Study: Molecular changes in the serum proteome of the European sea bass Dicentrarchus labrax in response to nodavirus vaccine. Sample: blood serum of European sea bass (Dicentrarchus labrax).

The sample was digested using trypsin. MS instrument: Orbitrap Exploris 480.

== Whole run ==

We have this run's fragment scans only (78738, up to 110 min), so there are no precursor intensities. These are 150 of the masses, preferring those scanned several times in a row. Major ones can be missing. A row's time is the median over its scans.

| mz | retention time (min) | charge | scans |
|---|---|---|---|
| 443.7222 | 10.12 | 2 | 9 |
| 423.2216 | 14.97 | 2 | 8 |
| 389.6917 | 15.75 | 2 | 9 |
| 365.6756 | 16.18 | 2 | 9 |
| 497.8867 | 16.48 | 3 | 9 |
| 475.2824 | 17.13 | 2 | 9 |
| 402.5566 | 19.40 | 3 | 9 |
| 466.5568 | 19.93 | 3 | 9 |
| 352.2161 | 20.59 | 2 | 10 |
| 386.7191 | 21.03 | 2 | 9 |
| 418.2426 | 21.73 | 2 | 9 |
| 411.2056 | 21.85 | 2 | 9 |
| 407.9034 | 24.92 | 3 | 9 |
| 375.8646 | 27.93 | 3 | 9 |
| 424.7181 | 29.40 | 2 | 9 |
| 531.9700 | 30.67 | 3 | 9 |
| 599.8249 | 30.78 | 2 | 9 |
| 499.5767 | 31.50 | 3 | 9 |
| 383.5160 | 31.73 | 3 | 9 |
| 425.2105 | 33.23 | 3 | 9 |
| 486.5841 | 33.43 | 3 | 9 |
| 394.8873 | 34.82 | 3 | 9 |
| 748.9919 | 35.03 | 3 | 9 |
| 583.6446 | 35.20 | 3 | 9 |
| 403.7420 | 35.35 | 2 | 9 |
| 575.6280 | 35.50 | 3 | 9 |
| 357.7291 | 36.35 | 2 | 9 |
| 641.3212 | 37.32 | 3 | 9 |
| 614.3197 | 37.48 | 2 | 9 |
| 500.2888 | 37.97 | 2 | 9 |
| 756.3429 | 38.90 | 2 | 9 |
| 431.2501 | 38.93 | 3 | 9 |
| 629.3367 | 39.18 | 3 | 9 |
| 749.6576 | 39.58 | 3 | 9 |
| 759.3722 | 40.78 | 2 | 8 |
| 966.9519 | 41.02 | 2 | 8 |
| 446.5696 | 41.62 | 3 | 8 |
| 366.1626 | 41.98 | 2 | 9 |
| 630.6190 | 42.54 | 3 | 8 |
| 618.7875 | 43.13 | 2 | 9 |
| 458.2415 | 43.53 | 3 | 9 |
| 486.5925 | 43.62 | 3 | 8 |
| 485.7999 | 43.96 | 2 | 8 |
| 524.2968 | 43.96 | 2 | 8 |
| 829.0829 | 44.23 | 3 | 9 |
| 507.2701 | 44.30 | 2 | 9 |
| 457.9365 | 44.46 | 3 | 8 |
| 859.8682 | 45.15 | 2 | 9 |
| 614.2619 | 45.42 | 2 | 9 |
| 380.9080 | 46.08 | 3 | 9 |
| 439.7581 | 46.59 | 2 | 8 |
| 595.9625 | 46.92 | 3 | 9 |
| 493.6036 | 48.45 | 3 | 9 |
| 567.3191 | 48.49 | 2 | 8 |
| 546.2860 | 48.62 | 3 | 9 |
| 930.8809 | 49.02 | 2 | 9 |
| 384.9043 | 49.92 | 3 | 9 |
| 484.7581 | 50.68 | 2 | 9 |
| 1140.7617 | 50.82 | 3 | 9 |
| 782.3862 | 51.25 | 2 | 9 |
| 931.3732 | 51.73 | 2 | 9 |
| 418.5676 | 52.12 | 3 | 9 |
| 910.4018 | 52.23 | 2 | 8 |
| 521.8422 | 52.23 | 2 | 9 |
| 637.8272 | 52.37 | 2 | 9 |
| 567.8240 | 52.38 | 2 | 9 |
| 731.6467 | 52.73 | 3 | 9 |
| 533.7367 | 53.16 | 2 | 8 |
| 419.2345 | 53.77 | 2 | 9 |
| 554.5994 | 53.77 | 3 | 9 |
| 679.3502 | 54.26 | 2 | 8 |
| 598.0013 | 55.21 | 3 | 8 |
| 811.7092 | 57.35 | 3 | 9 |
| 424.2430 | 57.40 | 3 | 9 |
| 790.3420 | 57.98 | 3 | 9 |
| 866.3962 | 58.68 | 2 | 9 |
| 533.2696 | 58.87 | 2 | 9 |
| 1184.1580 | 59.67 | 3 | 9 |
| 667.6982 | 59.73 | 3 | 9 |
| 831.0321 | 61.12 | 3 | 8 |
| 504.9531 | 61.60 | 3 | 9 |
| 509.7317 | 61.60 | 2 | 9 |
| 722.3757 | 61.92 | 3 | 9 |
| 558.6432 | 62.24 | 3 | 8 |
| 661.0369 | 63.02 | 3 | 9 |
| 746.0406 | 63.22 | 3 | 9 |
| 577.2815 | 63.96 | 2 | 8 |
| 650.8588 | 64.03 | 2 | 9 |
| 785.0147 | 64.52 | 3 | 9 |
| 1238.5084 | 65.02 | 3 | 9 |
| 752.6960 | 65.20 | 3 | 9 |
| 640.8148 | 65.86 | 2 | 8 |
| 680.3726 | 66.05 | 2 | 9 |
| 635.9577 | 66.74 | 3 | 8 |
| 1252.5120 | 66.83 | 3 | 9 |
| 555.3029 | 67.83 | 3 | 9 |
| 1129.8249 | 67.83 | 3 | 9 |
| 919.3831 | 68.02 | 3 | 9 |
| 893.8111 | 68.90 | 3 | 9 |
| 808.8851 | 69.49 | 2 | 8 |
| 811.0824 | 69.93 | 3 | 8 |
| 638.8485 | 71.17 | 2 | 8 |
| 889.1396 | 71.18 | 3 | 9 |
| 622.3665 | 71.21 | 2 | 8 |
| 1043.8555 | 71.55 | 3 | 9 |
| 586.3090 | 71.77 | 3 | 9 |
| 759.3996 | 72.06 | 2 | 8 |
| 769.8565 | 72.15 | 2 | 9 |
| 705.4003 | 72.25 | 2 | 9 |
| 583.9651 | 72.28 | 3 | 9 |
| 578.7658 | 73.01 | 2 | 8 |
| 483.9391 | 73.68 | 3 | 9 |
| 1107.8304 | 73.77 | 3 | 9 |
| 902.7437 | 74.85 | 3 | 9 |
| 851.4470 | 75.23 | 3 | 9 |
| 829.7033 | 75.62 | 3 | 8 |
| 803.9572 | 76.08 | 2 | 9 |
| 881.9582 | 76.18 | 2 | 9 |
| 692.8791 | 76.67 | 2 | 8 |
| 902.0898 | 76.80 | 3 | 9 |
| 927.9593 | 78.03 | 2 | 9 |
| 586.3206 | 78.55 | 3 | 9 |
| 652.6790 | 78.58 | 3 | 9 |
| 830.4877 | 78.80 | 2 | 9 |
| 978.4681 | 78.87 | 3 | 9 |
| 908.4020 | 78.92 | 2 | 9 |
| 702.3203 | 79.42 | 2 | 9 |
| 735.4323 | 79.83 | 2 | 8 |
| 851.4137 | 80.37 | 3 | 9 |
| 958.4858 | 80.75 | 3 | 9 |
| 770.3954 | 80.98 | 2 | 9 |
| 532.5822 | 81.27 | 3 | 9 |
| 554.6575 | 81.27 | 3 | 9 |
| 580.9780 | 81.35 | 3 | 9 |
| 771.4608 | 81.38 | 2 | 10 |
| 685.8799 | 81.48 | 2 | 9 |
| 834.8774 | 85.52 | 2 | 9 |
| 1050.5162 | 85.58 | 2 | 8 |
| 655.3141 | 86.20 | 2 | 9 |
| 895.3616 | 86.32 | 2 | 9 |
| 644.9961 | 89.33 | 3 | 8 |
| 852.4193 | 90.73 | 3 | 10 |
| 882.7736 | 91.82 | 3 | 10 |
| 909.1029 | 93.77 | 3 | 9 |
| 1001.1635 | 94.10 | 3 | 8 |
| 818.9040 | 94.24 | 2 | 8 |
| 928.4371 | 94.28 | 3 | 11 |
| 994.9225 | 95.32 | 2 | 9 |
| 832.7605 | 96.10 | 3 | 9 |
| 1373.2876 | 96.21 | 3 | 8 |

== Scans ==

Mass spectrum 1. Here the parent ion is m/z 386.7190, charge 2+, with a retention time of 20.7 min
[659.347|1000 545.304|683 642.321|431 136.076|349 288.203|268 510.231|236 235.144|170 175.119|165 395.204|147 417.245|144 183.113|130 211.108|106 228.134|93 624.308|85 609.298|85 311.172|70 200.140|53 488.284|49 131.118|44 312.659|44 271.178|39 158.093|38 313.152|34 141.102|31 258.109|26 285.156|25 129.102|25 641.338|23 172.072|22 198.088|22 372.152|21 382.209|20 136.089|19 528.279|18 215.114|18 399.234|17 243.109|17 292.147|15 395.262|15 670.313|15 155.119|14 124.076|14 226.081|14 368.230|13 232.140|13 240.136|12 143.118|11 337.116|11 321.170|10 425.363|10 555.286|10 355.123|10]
First choice: INGAEIR (confidence 80%); or LNGAEIR (confidence 20%)
The sequence fits with Ile and with Leu.
Source protein: Fucose binding lectin (B5AXH0)
Ion assignments, assuming the first:
175.119,y1 +R
288.203,y2 +I
417.245,y3 +E
488.284,y4 +A
545.304,y5 +G
659.347,y6 +N
228.134,b2 +IN
285.156,b3 +G
158.093,y1-17
271.178,y2-17
399.234,y3-18
528.279,y5-17
641.338,y6-18
642.321,y6-17
321.170,y6-18^2
211.108,b2-17
200.140,a2
172.072,internal NG
243.109,internal NGA
258.109,internal GAE
372.152,internal NGAE

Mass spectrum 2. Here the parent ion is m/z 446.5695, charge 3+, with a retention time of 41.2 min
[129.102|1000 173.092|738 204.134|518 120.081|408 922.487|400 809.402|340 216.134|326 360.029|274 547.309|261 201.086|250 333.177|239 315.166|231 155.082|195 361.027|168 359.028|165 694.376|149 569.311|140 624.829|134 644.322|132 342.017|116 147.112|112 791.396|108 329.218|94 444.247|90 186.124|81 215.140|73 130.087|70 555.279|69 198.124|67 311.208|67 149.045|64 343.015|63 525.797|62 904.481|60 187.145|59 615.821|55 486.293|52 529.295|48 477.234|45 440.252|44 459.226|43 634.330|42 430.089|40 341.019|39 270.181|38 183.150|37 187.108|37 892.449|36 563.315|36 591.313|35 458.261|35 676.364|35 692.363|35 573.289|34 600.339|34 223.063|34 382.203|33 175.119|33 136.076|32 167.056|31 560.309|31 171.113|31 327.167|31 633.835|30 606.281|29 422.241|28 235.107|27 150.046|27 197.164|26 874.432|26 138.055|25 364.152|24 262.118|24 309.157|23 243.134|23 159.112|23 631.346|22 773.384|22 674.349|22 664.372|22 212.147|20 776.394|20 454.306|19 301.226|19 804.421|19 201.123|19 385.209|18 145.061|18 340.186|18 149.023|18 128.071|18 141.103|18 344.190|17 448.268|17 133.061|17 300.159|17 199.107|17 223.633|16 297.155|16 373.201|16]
First choice: AESKIDFTLEGK (confidence 99%)
Source protein: Biotinidase (A0A8C4ELY3)
Ion assignments:
147.112,y1 +K
204.134,y2 +G
333.177,y3 +E
223.633,y4^2 +L
547.309,y5 +T
694.376,y6 +F
809.402,y7 +D
922.487,y8 +I
525.797,y9^2 +K
569.311,y10^2 +S
633.835,y11^2 +E
201.086,b2 +AE
529.295,b5 +SKI
644.322,b6 +D
791.396,b7 +F
892.449,b8 +T
129.102,y1-18
130.087,y1-17
186.124,y2-18
187.108,y2-17
315.166,y3-18
676.364,y6-18
904.481,y8-18
560.309,y10-18^2
624.829,y11-18^2
773.384,b7-18
874.432,b8-18
173.092,a2
187.145,internal TL-28
198.124,internal SK-18
215.140,internal TL
216.134,internal SK
243.134,internal LE
311.208,internal SKI-18
329.218,internal SKI
364.152,internal DFT
444.247,internal SKID
458.261,internal ESKI
477.234,internal IDFT
120.081,immonium F

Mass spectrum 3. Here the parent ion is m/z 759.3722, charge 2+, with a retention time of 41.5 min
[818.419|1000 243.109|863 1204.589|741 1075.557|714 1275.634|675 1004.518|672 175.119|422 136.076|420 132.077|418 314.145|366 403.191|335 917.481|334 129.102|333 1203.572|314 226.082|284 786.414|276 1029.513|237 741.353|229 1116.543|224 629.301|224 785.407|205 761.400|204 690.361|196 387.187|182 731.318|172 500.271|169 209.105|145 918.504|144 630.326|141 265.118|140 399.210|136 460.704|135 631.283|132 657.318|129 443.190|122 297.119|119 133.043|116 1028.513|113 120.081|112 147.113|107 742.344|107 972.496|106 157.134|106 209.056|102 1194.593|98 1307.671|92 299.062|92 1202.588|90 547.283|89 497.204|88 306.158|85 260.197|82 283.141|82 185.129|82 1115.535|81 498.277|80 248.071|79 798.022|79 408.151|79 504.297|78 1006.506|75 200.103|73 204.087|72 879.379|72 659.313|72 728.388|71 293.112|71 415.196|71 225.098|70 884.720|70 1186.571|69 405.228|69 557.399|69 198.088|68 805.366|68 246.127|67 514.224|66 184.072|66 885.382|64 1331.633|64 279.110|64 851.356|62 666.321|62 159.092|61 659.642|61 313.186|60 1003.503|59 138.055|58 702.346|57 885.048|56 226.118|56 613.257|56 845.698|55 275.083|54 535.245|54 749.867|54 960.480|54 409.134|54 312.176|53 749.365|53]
First choice: NQAEASVGAGEVVMR (confidence 99%)
Source protein: Vitellogenin domain-containing protein (apobb.1, A0A8C4GX89)
Ion assignments:
175.119,y1 +R
306.158,y2 +M
405.228,y3 +V
504.297,y4 +V
690.361,y6 +GE
761.400,y7 +A
818.419,y8 +G
917.481,y9 +V
1004.518,y10 +S
1075.557,y11 +A
1204.589,y12 +E
1275.634,y13 +A
702.346,y14^2 +Q
243.109,b2 +NQ
314.145,b3 +A
443.190,b4 +E
514.224,b5 +A
225.098,b2-18
226.082,b2-17
297.119,b3-17
497.204,b5-17
415.196,a4
200.103,internal QA
387.187,internal EASV

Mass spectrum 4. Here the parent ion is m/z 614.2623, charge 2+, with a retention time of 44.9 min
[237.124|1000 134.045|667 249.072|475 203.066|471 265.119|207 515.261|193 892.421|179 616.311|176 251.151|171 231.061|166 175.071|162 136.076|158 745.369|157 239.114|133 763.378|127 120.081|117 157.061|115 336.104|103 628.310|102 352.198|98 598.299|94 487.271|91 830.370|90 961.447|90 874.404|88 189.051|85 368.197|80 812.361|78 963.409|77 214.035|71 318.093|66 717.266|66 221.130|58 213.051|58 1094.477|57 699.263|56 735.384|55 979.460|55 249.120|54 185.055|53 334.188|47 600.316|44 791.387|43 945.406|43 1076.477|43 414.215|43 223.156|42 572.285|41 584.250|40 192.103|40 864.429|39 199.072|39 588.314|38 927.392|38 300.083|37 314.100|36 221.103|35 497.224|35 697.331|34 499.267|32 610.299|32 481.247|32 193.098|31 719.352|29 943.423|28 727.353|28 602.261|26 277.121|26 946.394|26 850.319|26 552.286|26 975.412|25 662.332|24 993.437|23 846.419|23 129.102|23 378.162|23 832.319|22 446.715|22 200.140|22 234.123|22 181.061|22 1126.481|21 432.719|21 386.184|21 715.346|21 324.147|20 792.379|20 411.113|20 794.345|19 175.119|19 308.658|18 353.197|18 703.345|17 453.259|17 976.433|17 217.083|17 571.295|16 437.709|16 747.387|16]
First choice: TYLHTFESDD (confidence 99%)
Source protein: SMB domain-containing protein (A0A8C4NZ37)
Ion assignments:
134.045,y1 +D
249.072,y2 +D
336.104,y3 +S
850.319,y7
963.409,y8 +L
1126.481,y9 +Y
265.119,b2 +TY
515.261,b4 +LH
616.311,b5 +T
308.658,b5^2
763.378,b6 +F
892.421,b7 +E
446.715,b7^2
979.460,b8 +S
1094.477,b9 +D
231.061,y2-18
318.093,y3-18
832.319,y7-18
945.406,y8-18
598.299,b5-18
745.369,b6-18
874.404,b7-18
437.709,b7-18^2
961.447,b8-18
1076.477,b9-18
237.124,a2
588.314,a5
735.384,a6
864.429,a7
175.071,internal SD-28
185.055,internal SD-18
199.072,internal ES-18
203.066,internal SD
217.083,internal ES
221.103,internal HT-18
223.156,internal LH-28
239.114,internal HT
251.151,internal LH
277.121,internal FE
334.188,internal LHT-18
352.198,internal LHT
386.184,internal HTF
414.215,internal YLH
499.267,internal LHTF
120.081,immonium F
136.076,immonium Y

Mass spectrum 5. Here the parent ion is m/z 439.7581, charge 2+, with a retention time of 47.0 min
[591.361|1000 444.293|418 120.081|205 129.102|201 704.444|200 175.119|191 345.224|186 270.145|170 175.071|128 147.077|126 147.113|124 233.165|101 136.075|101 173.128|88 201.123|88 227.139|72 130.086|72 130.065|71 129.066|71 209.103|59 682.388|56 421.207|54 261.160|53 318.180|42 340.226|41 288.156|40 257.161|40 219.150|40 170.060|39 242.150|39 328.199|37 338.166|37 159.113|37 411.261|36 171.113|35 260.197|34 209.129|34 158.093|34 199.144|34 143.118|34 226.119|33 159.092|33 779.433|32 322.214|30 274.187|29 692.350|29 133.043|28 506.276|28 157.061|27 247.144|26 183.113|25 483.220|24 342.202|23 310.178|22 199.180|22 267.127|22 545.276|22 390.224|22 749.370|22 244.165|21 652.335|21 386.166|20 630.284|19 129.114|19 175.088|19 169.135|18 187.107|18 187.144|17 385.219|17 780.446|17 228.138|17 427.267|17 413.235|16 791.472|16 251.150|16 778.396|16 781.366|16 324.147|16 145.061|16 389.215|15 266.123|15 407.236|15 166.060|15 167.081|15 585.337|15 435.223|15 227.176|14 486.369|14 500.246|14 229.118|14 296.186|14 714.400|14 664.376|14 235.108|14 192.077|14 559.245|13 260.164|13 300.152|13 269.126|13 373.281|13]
First choice: SSIFVAVR (confidence 99%)
Source protein: Complement C3 (LOC127354389, A0A8C4HN87)
Ion assignments:
175.119,y1 +R
274.187,y2 +V
345.224,y3 +A
444.293,y4 +V
591.361,y5 +F
296.186,y5^2
704.444,y6 +I
791.472,y7 +S
175.071,b2 +SS
288.156,b3 +I
435.223,b4 +F
158.093,y1-17
257.161,y2-17
328.199,y3-17
427.267,y4-17
157.061,b2-18
270.145,b3-18
147.077,a2
143.118,internal VA-28
171.113,internal VA
173.128,internal SI-28
183.113,internal SI-18
201.123,internal SI
219.150,internal FV-28
233.165,internal IF-28
247.144,internal FV
261.160,internal IF
318.180,internal FVA
120.081,immonium F
129.114,immonium R

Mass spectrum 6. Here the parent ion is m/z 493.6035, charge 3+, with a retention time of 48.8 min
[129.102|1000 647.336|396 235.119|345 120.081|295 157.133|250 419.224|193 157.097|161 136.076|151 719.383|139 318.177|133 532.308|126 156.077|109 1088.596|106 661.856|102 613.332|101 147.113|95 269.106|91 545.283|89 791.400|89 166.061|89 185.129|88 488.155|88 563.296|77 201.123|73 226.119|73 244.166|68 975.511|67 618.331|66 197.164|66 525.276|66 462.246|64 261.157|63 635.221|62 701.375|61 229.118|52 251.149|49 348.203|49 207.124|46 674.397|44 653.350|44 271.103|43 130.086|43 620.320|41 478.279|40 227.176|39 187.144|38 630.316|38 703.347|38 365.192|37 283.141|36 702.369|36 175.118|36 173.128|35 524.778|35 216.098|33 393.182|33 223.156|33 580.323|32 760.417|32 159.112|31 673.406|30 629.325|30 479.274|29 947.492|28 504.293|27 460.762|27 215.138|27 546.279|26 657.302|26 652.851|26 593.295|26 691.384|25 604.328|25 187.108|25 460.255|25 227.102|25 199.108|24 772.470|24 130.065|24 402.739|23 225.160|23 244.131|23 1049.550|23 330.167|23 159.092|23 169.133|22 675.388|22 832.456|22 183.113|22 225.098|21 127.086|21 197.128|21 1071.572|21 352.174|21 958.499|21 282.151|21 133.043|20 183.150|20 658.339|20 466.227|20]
First choice: GVPHLNTLDLTGNK (confidence 99%)
Source protein: LRRCT domain-containing protein (LOC127367924, A0A8C4H426)
Ion assignments:
147.113,y1 +K
261.157,y2 +N
318.177,y3 +G
419.224,y4 +T
532.308,y5 +L
647.336,y6 +D
760.417,y7 +L
975.511,y9 +NT
1088.596,y10 +L
613.332,y11^2 +H
661.856,y12^2 +P
157.097,b2 +GV
504.293,b5 +PHL
618.331,b6 +N
719.383,b7 +T
947.492,b9 +LD
130.086,y1-17
244.131,y2-17
629.325,y6-18
1071.572,y10-17
604.328,y11-18^2
652.851,y12-18^2
653.350,y12-17^2
701.375,b7-18
658.339,b13-17^2
129.102,a2
691.384,a7
169.133,internal VP-28
187.144,internal TL-28
197.128,internal VP
201.123,internal LD-28
207.124,internal PH-28
215.138,internal TL
216.098,internal NT
223.156,internal HL-28
229.118,internal LD
235.119,internal PH
251.149,internal HL
330.167,internal TLD
348.203,internal PHL
365.192,internal HLN
462.246,internal PHLN
563.296,internal PHLNT

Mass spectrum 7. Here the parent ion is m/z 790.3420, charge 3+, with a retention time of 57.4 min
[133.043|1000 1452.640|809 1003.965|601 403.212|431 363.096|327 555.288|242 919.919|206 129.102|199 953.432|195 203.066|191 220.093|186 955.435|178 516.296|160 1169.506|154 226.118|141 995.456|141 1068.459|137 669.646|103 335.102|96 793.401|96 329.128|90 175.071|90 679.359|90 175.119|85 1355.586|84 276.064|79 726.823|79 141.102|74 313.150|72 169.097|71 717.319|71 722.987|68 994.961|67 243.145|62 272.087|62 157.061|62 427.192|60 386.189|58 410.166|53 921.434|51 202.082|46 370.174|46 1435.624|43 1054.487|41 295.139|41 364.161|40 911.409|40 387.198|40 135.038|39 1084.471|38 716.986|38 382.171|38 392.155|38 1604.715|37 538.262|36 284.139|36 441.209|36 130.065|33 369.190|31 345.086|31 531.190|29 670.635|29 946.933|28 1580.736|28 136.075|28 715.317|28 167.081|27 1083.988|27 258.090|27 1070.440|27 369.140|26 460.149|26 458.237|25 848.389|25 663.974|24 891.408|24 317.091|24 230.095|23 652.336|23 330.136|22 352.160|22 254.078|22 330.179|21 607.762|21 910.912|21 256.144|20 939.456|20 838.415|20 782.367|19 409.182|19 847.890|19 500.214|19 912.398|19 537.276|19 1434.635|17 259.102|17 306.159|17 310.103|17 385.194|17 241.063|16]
First choice: SDC(+57.02)PAGSNKPWTDC(+57.02)NYLPMR (confidence 99%)
Source protein: Cystatin kininogen-type domain-containing protein (kng1, A0A8P4KQN8)
Ion assignments:
175.119,y1 +R
306.159,y2 +M
403.212,y3 +P
516.296,y4 +L
679.359,y5 +Y
793.401,y6 +N
953.432,y7 +C(+57.02)
1068.459,y8 +D
1169.506,y9 +T
1355.586,y10 +W
1452.640,y11 +P
726.823,y11^2
1580.736,y12 +K
847.890,y13^2 +N
891.408,y14^2 +S
919.919,y15^2 +G
955.435,y16^2 +A
1003.965,y17^2 +P
669.646,y17^3
1083.988,y18^2 +C(+57.02)
722.987,y18^3
203.066,b2 +SD
363.096,b3 +C(+57.02)
460.149,b4 +P
531.190,b5 +A
386.189,y3-17
1434.635,y11-18
1435.624,y11-17
910.912,y15-18^2
911.409,y15-17^2
946.933,y16-17^2
994.961,y17-18^2
995.456,y17-17^2
345.086,b3-18
175.071,a2
335.102,a3
141.102,internal PA-28
169.097,internal PA
202.082,internal SN
226.118,internal PAG
230.095,internal C(+57.02)P-28
243.145,internal NK
256.144,internal PW-28
258.090,internal C(+57.02)P
259.102,internal GSN
276.064,internal DC(+57.02)
284.139,internal PW
313.150,internal PAGS
329.128,internal C(+57.02)PA
330.179,internal SNK
387.198,internal GSNK
427.192,internal PAGSN
500.214,internal PWTD
555.288,internal PAGSNK
133.043,immonium C(cam)
136.075,immonium Y
848.389,y13^2 13C

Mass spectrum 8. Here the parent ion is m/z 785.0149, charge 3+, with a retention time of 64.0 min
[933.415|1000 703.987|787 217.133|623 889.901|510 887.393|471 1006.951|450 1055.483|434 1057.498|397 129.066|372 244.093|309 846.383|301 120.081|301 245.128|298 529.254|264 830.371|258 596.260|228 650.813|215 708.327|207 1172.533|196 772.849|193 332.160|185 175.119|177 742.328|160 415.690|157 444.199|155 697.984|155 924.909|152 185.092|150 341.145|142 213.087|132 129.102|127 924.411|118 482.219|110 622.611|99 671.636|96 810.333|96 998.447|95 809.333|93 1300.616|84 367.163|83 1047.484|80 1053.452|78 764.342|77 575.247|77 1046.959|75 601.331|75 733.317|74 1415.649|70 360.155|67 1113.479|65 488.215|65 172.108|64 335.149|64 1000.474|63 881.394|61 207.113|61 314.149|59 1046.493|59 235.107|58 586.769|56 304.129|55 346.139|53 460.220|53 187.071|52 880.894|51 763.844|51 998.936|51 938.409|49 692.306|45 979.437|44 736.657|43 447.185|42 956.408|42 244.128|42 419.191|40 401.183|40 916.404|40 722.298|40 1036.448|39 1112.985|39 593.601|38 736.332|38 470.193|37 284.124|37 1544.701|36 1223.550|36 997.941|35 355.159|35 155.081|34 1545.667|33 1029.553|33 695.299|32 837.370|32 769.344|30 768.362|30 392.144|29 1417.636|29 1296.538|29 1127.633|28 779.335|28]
First choice: GADPFSSFEDKDGLGPHNFC(+57.02)R (confidence 99%)
Source protein: trypsin (A0A8C4NXA2)
Ion assignments:
175.119,y1 +R
335.149,y2 +C(+57.02)
482.219,y3 +F
596.260,y4 +N
733.317,y5 +H
367.163,y5^2
830.371,y6 +P
415.690,y6^2
887.393,y7 +G
444.199,y7^2
1000.474,y8 +L
1057.498,y9 +G
529.254,y9^2
1172.533,y10 +D
586.769,y10^2
1300.616,y11 +K
650.813,y11^2
1415.649,y12 +D
708.327,y12^2
1544.701,y13 +E
772.849,y13^2
846.383,y14^2 +F
889.901,y15^2 +S
933.415,y16^2 +S
1006.951,y17^2 +F
1055.483,y18^2 +P
703.987,y18^3
1112.985,y19^2 +D
742.328,y19^3
129.066,b2 +GA
244.093,b3 +D
341.145,b4 +P
488.215,b5 +F
575.247,b6 +S
1296.538,b12
763.844,y13-18^2
764.342,y13-17^2
837.370,y14-18^2
880.894,y15-18^2
881.394,y15-17^2
924.411,y16-18^2
924.909,y16-17^2
997.941,y17-18^2
1046.959,y18-17^2
460.220,a5
779.335,precursor-17^3
155.081,internal GP
185.092,internal DP-28
187.071,internal AD
207.113,internal FS-28
213.087,internal DP
217.133,internal PF-28
235.107,internal FS
244.128,internal DK
245.128,internal PF
284.124,internal ADP
314.149,internal PFS-18
332.160,internal PFS
360.155,internal DPF
392.144,internal FED
419.191,internal PFSS
447.185,internal DPFS
695.299,internal PFSSFE
120.081,immonium F
1113.479,y19^2 13C

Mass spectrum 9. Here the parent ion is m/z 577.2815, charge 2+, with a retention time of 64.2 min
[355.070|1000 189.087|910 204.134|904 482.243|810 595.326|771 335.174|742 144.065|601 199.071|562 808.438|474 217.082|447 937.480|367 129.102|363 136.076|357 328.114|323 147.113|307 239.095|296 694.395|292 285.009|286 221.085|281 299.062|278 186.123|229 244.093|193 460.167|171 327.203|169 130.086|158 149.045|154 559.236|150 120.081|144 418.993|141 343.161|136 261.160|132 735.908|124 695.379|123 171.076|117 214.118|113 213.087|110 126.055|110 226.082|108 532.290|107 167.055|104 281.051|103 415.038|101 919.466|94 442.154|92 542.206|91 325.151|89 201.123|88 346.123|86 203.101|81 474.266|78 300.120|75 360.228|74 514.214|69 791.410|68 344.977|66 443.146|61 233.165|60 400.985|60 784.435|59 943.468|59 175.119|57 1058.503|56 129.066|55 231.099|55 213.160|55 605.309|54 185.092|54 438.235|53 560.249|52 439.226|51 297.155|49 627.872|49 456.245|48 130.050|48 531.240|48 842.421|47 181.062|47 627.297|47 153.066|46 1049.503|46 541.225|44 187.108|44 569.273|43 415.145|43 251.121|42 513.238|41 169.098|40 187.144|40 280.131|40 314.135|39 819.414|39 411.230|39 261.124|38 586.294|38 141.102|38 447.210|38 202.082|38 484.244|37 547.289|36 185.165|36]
First choice: DTENVLFMGK (confidence 99%)
Source protein: Thyroxine-binding globulin (LOC127375470, A0A8P4KNY5)
Ion assignments:
147.113,y1 +K
204.134,y2 +G
335.174,y3 +M
482.243,y4 +F
595.326,y5 +L
694.395,y6 +V
808.438,y7 +N
937.480,y8 +E
217.082,b2 +DT
346.123,b3 +E
460.167,b4 +N
559.236,b5 +V
129.102,y1-18
130.086,y1-17
186.123,y2-18
187.108,y2-17
791.410,y7-17
919.466,y8-18
199.071,b2-18
328.114,b3-18
442.154,b4-18
541.225,b5-18
542.206,b5-17
189.087,a2
531.240,a5
185.165,internal VL-28
203.101,internal TE-28
213.087,internal TE-18
213.160,internal VL
214.118,internal NV
226.082,internal EN-18
231.099,internal TE
233.165,internal LF-28
244.093,internal EN
261.160,internal LF
325.151,internal ENV-18
327.203,internal NVL
343.161,internal ENV
360.228,internal VLF
456.245,internal ENVL
120.081,immonium F

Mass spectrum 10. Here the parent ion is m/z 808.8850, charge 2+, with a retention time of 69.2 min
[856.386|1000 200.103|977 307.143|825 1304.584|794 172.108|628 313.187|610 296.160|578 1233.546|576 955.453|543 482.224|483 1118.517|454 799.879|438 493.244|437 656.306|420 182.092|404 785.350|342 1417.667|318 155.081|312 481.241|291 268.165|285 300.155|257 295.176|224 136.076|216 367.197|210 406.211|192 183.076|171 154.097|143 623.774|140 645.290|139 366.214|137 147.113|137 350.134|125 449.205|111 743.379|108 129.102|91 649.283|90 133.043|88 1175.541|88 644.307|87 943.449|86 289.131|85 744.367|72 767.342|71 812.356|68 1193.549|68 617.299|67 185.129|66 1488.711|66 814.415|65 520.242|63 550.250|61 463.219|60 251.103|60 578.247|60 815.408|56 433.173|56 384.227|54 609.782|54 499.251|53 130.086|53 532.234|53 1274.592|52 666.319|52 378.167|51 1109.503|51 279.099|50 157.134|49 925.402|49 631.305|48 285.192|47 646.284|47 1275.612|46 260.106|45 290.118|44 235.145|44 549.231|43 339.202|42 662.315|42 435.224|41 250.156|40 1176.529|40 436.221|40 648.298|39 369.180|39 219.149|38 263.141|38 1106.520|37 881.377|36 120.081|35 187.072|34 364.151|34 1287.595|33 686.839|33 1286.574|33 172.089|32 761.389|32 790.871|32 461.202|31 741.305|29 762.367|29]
First choice: QAIADYVAEYSVC(+57.02)K (confidence 99%)
Source protein: Complement component C9 (A0A8C4F532)
Ion assignments:
147.113,y1 +K
307.143,y2 +C(+57.02)
406.211,y3 +V
493.244,y4 +S
656.306,y5 +Y
785.350,y6 +E
856.386,y7 +A
955.453,y8 +V
1118.517,y9 +Y
1233.546,y10 +D
1304.584,y11 +A
1417.667,y12 +I
1488.711,y13 +A
200.103,b2 +QA
313.187,b3 +I
384.227,b4 +A
499.251,b5 +D
662.315,b6 +Y
761.389,b7 +V
129.102,y1-18
130.086,y1-17
289.131,y2-18
290.118,y2-17
767.342,y6-18
1286.574,y11-18
182.092,b2-18
183.076,b2-17
295.176,b3-18
296.160,b3-17
366.214,b4-18
367.197,b4-17
481.241,b5-18
482.224,b5-17
644.307,b6-18
645.290,b6-17
743.379,b7-18
814.415,b8-18
943.449,b9-18
1106.520,b10-18
1193.549,b11-18
172.108,a2
285.192,a3
799.879,precursor-18^2
157.134,internal AI-28
185.129,internal AI
187.072,internal AD
235.145,internal YV-28
251.103,internal YS
260.106,internal VC(+57.02)
263.141,internal YV
279.099,internal DY
300.155,internal IAD
350.134,internal ADY
364.151,internal AEY
378.167,internal DYV
449.205,internal ADYV
463.219,internal IADY
133.043,immonium C(cam)
136.076,immonium Y

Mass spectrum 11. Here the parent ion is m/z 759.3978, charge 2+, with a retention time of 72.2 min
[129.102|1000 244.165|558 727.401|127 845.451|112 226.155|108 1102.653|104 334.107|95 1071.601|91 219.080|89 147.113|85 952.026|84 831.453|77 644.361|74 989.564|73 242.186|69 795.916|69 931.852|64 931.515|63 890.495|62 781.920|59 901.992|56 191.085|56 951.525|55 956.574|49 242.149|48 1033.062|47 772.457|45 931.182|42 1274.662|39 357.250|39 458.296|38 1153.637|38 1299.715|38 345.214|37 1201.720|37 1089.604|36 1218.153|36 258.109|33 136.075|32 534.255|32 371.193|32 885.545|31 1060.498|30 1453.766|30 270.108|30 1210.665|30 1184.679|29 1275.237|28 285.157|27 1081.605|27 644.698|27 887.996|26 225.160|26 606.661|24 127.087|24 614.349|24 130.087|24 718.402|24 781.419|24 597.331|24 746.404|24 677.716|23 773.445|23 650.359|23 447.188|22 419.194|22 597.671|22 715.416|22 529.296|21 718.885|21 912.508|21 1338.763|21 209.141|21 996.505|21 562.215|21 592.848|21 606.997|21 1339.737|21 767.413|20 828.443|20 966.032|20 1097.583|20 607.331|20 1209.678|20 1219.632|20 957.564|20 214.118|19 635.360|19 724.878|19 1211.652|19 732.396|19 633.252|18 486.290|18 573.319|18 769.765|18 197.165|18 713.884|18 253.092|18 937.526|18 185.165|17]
First choice: M(+15.99)ADIDALKADITPK (confidence 99%)
Source protein: Apolipoprotein A-I (LOC127362115, A0A8P4GDQ8)
Ion assignments:
147.113,y1 +K
244.165,y2 +P
345.214,y3 +T
458.296,y4 +I
573.319,y5 +D
644.361,y6 +A
772.457,y7 +K
885.545,y8 +L
956.574,y9 +A
1071.601,y10 +D
1184.679,y11 +I
592.848,y11^2
1299.715,y12 +D
650.359,y12^2
219.080,b2 +M(+15.99)A
334.107,b3 +D
447.188,b4 +I
562.215,b5 +D
633.252,b6 +A
1060.498,b10
129.102,y1-18
130.087,y1-17
226.155,y2-18
270.108,b3-64
996.505,b10-64
191.085,a2
419.194,a4
727.401,precursor-64^2

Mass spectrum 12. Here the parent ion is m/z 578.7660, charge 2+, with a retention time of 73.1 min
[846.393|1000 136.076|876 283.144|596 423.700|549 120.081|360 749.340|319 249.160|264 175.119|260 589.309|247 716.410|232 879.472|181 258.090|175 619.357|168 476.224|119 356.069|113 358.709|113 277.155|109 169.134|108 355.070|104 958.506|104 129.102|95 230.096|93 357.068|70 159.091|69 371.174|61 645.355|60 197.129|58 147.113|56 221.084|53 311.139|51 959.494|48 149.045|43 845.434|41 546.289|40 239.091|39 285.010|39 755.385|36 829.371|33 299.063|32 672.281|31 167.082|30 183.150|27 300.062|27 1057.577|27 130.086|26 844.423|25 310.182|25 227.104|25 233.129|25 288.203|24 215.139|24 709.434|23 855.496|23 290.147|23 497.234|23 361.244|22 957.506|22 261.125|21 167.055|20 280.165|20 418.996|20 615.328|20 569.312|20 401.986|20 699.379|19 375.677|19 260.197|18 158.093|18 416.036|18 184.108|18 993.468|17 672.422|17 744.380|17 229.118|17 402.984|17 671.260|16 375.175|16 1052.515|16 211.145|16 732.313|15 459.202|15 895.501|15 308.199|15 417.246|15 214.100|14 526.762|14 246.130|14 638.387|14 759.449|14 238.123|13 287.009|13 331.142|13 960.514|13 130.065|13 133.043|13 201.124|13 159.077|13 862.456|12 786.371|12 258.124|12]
First choice: YFPC(+57.02)IWDR (confidence 99%)
Source protein: Sushi domain-containing protein (A0A8C4NRY6)
Ion assignments:
175.119,y1 +R
290.147,y2 +D
476.224,y3 +W
589.309,y4 +I
749.340,y5 +C(+57.02)
375.175,y5^2
846.393,y6 +P
423.700,y6^2
993.468,y7 +F
497.234,y7^2
311.139,b2 +YF
158.093,y1-17
459.202,y3-17
732.313,y5-17
829.371,y6-17
283.144,a2
230.096,internal PC(+57.02)-28
258.090,internal PC(+57.02)
371.174,internal PC(+57.02)I
672.281,internal PC(+57.02)IWD
120.081,immonium F
133.043,immonium C(cam)
136.076,immonium Y
159.091,immonium W

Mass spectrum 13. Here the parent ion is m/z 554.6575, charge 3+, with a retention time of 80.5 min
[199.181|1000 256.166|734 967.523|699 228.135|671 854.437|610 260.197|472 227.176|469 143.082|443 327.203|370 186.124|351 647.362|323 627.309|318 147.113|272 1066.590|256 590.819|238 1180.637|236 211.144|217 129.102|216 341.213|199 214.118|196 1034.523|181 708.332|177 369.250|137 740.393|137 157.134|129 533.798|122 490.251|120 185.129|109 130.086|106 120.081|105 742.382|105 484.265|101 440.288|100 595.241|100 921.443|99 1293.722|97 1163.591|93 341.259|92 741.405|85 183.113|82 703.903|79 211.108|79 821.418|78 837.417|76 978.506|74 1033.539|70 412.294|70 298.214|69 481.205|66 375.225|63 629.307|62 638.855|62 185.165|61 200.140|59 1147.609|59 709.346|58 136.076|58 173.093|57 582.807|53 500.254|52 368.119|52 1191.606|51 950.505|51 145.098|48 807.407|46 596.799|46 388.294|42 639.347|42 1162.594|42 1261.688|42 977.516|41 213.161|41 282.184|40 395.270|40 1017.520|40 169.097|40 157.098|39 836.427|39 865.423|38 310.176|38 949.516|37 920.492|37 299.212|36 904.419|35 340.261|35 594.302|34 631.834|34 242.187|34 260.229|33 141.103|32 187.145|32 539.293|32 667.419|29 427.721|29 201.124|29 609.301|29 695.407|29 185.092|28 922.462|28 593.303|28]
First choice: AALILNVINLHDDLK (confidence 99%)
Source protein: B30.2/SPRY domain-containing protein (si:ch211-14a17.10, A0A8P4GA14)
Ion assignments:
147.113,y1 +K
260.197,y2 +L
375.225,y3 +D
490.251,y4 +D
627.309,y5 +H
740.393,y6 +L
854.437,y7 +N
427.721,y7^2
967.523,y8 +I
484.265,y8^2
1066.590,y9 +V
533.798,y9^2
1180.637,y10 +N
590.819,y10^2
1293.722,y11 +L
647.362,y11^2
703.903,y12^2 +I
143.082,b2 +AA
256.166,b3 +L
369.250,b4 +I
129.102,y1-18
130.086,y1-17
242.187,y2-18
609.301,y5-18
836.427,y7-18
837.417,y7-17
949.516,y8-18
638.855,y11-17^2
157.134,internal AL-28
185.129,internal AL
185.165,internal VI-28
186.124,internal NV-28
199.181,internal LI-28
200.140,internal LN-28
213.161,internal VI
214.118,internal NV
227.176,internal LI
228.135,internal LN
298.214,internal ALI
327.203,internal LNV
340.261,internal LIL
368.119,internal HDD
440.288,internal ILNV
481.205,internal LHDD

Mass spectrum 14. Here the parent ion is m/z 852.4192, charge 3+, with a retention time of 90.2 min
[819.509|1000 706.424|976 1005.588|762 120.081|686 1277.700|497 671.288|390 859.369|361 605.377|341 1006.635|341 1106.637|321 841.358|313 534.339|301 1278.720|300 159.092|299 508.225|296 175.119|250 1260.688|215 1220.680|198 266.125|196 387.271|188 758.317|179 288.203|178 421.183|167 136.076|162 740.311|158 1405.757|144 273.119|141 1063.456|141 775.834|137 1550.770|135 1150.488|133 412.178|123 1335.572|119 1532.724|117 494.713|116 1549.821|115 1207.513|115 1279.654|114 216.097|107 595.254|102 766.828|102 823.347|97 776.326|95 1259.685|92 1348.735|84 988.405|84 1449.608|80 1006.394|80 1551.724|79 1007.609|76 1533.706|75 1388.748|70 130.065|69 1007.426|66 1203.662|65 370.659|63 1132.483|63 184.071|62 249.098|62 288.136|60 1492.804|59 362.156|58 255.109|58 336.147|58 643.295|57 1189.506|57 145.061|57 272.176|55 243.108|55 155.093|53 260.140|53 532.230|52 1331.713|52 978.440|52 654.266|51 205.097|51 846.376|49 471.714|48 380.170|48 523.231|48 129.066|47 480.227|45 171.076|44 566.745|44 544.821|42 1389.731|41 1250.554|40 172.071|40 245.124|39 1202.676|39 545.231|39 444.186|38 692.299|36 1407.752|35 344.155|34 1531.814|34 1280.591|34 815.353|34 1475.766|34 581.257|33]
First choice: HQNGAYSTFGSGAGNTWLTAFVLR (confidence 99%)
Source protein: Alpha-2-macroglobulin (LOC127362165, A0A8P4G730)
Ion assignments:
175.119,y1 +R
288.203,y2 +L
387.271,y3 +V
534.339,y4 +F
605.377,y5 +A
706.424,y6 +T
819.509,y7 +L
1005.588,y8 +W
1106.637,y9 +T
1220.680,y10 +N
1277.700,y11 +G
1348.735,y12 +A
1405.757,y13 +G
1549.821,y15 +GS
266.125,b2 +HQ
380.170,b3 +N
508.225,b5 +GA
671.288,b6 +Y
336.147,b6^2
758.317,b7 +S
859.369,b8 +T
1063.456,b10 +FG
532.230,b10^2
1150.488,b11 +S
1207.513,b12 +G
1335.572,b14 +AG
1449.608,b15 +N
775.834,b16^2 +T
544.821,y9-18^2
1202.676,y10-18
1203.662,y10-17
1259.685,y11-18
1331.713,y12-17
1475.766,y14-17
1531.814,y15-18
249.098,b2-17
362.156,b3-18
654.266,b6-17
740.311,b7-18
370.659,b7-18^2
841.358,b8-18
421.183,b8-18^2
494.713,b9-18^2
523.231,b10-18^2
1132.483,b11-18
566.745,b11-18^2
1189.506,b12-18
595.254,b12-18^2
766.828,b16-18^2
480.227,a5
643.295,a6
129.066,internal GA
145.061,internal GS
172.071,internal NG
205.097,internal FG
216.097,internal NT
243.108,internal QN
255.109,internal GNT-18
260.140,internal TW-28
273.119,internal GNT
288.136,internal TW
344.155,internal AGNT
120.081,immonium F
136.076,immonium Y
159.092,immonium W

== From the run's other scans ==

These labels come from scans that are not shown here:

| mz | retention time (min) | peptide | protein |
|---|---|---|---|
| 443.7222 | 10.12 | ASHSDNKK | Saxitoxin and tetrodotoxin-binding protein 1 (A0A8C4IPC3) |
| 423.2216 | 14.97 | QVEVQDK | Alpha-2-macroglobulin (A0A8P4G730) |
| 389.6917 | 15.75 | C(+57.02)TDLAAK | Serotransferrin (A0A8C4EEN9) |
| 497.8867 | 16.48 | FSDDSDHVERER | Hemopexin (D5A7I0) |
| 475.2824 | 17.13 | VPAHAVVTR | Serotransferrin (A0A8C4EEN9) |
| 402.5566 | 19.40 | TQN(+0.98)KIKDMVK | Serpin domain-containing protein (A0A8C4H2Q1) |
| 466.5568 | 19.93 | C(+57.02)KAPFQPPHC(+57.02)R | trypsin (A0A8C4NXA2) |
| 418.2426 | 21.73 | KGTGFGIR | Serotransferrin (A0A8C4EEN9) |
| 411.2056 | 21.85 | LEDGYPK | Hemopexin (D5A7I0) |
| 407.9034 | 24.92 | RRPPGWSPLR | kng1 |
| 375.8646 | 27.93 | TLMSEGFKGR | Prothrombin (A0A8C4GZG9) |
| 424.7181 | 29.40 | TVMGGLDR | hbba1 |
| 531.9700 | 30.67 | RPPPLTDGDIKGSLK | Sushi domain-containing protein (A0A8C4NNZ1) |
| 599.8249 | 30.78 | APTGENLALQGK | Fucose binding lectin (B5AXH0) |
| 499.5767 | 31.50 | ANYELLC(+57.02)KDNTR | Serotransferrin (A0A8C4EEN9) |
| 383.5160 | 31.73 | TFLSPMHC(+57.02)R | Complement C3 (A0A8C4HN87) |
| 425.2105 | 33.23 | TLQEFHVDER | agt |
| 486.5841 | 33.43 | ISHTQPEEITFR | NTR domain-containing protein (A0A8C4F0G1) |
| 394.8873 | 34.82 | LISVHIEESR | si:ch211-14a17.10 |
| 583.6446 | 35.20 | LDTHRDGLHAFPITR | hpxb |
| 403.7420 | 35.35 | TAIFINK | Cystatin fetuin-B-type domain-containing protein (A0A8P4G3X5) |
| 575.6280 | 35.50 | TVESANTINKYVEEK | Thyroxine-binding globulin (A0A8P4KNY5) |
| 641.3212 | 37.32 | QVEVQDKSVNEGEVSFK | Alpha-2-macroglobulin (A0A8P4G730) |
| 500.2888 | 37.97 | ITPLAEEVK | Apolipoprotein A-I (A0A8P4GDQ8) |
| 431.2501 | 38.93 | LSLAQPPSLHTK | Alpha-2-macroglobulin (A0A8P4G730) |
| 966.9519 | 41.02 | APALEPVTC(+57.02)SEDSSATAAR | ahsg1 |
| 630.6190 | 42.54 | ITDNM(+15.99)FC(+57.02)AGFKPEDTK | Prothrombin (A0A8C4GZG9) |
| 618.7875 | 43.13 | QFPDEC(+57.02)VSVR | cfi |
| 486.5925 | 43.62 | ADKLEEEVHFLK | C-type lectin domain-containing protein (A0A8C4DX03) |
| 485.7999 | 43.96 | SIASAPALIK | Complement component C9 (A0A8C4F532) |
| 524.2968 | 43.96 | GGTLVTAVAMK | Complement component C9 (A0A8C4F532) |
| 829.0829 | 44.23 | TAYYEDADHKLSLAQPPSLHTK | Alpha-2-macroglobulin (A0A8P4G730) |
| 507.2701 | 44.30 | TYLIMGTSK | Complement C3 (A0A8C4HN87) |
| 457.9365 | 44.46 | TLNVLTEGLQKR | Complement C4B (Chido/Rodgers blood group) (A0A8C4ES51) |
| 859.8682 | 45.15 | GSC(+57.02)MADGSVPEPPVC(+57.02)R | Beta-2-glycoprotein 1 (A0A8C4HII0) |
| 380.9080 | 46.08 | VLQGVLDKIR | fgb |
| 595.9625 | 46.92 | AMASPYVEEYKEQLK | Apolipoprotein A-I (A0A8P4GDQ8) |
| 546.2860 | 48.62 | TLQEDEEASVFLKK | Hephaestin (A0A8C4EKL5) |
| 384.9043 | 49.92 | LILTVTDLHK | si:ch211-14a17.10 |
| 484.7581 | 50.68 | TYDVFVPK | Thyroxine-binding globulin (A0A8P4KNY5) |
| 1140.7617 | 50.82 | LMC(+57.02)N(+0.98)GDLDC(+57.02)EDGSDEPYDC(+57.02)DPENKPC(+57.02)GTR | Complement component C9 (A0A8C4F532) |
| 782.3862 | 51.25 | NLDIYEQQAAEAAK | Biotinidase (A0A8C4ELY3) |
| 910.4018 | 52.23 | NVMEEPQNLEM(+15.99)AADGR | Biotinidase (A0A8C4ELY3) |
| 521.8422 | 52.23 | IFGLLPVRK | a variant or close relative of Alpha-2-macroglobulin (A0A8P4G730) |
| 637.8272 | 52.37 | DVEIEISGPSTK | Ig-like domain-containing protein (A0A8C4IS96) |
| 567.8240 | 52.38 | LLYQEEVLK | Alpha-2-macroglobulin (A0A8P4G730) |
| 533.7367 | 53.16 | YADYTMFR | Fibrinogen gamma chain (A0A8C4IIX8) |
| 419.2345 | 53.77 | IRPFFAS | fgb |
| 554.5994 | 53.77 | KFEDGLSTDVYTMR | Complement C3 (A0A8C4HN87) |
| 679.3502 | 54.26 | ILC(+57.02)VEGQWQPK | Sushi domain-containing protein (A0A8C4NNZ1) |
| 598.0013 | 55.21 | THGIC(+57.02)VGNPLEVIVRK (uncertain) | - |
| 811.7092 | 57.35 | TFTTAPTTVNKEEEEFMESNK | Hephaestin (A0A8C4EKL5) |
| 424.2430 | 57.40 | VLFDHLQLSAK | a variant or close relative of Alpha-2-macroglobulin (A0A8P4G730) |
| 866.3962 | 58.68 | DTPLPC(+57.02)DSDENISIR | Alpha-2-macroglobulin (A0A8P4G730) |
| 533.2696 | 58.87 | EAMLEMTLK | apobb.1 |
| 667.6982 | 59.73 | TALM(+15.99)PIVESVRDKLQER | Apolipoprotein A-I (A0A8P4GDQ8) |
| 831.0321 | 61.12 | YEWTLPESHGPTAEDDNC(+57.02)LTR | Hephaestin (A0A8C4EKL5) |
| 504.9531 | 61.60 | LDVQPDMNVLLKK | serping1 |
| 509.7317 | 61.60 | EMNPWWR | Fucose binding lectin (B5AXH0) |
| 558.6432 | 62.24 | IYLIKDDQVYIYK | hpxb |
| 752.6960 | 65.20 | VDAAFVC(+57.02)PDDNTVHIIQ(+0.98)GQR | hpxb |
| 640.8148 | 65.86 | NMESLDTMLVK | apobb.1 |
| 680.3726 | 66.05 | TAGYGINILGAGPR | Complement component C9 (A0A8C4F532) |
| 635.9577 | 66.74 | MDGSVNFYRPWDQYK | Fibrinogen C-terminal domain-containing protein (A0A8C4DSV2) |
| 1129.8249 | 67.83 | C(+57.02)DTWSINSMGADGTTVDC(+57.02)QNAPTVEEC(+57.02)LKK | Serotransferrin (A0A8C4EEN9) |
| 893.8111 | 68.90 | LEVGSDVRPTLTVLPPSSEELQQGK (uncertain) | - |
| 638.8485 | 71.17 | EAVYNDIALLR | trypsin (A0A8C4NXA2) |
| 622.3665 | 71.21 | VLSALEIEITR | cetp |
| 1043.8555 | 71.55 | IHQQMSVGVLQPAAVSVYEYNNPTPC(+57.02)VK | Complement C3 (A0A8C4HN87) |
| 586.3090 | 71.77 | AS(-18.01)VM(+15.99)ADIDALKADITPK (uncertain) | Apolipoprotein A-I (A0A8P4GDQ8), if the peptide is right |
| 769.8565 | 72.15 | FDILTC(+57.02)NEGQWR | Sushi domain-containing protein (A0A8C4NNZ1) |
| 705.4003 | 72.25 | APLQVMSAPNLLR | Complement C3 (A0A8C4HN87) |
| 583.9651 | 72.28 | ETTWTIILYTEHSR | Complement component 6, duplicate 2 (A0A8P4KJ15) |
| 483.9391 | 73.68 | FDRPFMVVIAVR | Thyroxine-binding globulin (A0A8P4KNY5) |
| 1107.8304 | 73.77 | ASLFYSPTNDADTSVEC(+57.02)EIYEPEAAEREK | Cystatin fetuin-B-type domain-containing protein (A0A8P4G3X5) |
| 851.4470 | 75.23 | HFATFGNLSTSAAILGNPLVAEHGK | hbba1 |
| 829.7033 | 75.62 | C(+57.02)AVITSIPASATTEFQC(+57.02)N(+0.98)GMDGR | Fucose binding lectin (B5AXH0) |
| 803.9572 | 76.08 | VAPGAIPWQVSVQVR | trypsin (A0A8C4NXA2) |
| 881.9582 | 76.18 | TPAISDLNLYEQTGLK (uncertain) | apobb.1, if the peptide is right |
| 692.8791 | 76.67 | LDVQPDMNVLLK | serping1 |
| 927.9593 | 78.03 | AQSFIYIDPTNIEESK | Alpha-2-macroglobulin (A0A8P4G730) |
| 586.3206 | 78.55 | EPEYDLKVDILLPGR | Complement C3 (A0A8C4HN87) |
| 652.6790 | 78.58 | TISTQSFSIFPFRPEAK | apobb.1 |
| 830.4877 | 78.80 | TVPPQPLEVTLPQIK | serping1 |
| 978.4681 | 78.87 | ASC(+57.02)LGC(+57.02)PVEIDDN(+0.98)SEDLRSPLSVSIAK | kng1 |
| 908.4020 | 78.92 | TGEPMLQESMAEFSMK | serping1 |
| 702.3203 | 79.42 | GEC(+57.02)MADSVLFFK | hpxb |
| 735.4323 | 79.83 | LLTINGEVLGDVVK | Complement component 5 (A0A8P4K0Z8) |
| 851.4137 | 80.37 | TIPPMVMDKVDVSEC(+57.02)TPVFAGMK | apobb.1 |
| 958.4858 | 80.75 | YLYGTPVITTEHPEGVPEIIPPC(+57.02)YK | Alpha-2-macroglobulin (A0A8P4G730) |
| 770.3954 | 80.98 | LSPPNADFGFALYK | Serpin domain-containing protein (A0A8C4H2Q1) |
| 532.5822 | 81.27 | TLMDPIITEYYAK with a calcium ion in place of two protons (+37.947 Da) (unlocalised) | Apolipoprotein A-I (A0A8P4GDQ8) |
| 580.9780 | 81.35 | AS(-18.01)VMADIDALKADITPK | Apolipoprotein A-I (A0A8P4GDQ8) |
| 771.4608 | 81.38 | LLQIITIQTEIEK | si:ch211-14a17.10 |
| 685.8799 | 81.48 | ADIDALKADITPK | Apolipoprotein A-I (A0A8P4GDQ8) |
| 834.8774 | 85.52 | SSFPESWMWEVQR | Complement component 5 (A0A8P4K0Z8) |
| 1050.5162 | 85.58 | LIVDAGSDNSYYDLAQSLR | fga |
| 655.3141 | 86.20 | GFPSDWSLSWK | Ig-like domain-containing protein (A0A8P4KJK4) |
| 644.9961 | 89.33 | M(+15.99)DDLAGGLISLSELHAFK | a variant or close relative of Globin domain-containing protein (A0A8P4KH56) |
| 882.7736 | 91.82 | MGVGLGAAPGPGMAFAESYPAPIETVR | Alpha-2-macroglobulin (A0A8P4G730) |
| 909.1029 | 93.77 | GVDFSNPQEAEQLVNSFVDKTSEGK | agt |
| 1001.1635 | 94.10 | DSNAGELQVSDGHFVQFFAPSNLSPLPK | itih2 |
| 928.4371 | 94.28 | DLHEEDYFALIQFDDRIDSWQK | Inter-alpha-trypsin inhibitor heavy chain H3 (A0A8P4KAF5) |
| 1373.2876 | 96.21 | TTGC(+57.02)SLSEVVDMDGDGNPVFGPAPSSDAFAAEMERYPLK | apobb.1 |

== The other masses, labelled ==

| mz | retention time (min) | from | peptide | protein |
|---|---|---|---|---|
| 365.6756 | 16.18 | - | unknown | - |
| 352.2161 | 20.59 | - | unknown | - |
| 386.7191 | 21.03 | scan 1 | INGAEIR (I or L uncertain) | Fucose binding lectin (B5AXH0) |
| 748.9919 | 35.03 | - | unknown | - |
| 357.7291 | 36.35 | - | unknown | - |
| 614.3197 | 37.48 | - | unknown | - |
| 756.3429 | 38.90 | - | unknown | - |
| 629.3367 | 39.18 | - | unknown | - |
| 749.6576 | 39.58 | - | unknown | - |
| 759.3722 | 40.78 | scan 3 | NQAEASVGAGEVVMR | apobb.1 |
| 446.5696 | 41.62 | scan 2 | AESKIDFTLEGK | Biotinidase (A0A8C4ELY3) |
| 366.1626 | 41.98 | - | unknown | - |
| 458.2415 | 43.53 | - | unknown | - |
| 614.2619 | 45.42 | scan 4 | TYLHTFESDD | SMB domain-containing protein (A0A8C4NZ37) |
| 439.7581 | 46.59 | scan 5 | SSIFVAVR | Complement C3 (A0A8C4HN87) |
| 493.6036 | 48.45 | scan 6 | GVPHLNTLDLTGNK | LRRCT domain-containing protein (A0A8C4H426) |
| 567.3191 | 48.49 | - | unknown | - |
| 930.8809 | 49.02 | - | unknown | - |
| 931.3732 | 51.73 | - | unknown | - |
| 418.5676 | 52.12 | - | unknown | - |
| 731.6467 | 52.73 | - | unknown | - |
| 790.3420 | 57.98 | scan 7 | SDC(+57.02)PAGSNKPWTDC(+57.02)NYLPMR | kng1 |
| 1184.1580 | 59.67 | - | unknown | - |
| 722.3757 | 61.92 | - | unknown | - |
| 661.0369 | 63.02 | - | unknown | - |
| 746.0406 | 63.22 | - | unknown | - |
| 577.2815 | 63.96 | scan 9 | DTENVLFMGK | Thyroxine-binding globulin (A0A8P4KNY5) |
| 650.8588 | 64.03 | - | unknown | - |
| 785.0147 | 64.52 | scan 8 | GADPFSSFEDKDGLGPHNFC(+57.02)R | trypsin (A0A8C4NXA2) |
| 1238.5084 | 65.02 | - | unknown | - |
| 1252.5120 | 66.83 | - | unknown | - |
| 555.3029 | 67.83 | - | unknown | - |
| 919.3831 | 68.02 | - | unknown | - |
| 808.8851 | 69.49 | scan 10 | QAIADYVAEYSVC(+57.02)K | Complement component C9 (A0A8C4F532) |
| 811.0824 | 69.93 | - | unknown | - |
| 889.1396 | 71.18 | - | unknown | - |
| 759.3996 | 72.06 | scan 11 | M(+15.99)ADIDALKADITPK | Apolipoprotein A-I (A0A8P4GDQ8) |
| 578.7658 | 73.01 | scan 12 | YFPC(+57.02)IWDR | Sushi domain-containing protein (A0A8C4NRY6) |
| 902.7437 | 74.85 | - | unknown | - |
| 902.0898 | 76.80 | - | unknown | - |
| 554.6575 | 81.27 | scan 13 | AALILNVINLHDDLK | si:ch211-14a17.10 |
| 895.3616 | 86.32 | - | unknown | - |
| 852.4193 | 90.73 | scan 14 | HQNGAYSTFGSGAGNTWLTAFVLR | Alpha-2-macroglobulin (A0A8P4G730) |
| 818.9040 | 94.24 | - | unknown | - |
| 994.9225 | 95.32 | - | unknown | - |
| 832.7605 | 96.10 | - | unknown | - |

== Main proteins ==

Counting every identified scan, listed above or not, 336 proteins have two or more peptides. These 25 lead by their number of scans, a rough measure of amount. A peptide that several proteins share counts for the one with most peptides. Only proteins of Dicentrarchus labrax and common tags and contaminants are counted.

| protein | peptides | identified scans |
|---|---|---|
| Alpha-2-macroglobulin (LOC127362165, A0A8P4G730) | 385 | 2940 |
| Serotransferrin (A0A8C4EEN9) | 242 | 2506 |
| Apolipoprotein A-I (LOC127362115, A0A8P4GDQ8) | 150 | 2405 |
| Vitellogenin domain-containing protein (apobb.1, A0A8C4GX89) | 345 | 1471 |
| Complement C3 (LOC127354389, A0A8C4HN87) | 236 | 1353 |
| Hemopexin (hpxb, A0A8C4HWD1) | 106 | 910 |
| B30.2/SPRY domain-containing protein (si:ch211-14a17.10, A0A8P4GA14) | 209 | 706 |
| Hemopexin (D5A7I0) | 120 | 684 |
| Apolipoprotein A-II (apoa2, A0A8C4DAE6) | 66 | 610 |
| Complement component c3-1 (C3, F8R8R0) | 143 | 584 |
| Cystatin fetuin-A-type domain-containing protein (A0A8C4HHJ3) | 21 | 544 |
| Vitellogenin domain-containing protein (pum2, A0A8C4GTF6) | 203 | 542 |
| Cystatin fetuin-B-type domain-containing protein (A0A8P4G3X5) | 79 | 521 |
| Sushi domain-containing protein (A0A8C4NNZ1) | 102 | 468 |
| Complement component C9 (A0A8C4F532) | 63 | 465 |
| Ba1 globin, like (hbba1, A0A8C4DPK7) | 42 | 425 |
| Fucose binding lectin (B5AXH0) | 64 | 422 |
| Inter-alpha-trypsin inhibitor heavy chain 3b, tandem duplicate 1 (LOC127372346, A0A8P4KPX1) | 95 | 416 |
| C1q domain-containing protein (LOC127368403, A0A8C4E9R9) | 36 | 407 |
| Complement component 5 (A0A8P4K0Z8) | 126 | 397 |
| Hephaestin (cp, A0A8C4EKL5) | 83 | 365 |
| Fibrinogen beta chain (fgb, A0A8C4DSN1) | 69 | 360 |
| NTR domain-containing protein (A0A8C4F0G1) | 44 | 350 |
| Fibrinogen gamma chain (A0A8C4IIX8) | 55 | 342 |
| Serpin domain-containing protein (LOC127368456, A0A8C4H2Q1) | 30 | 340 |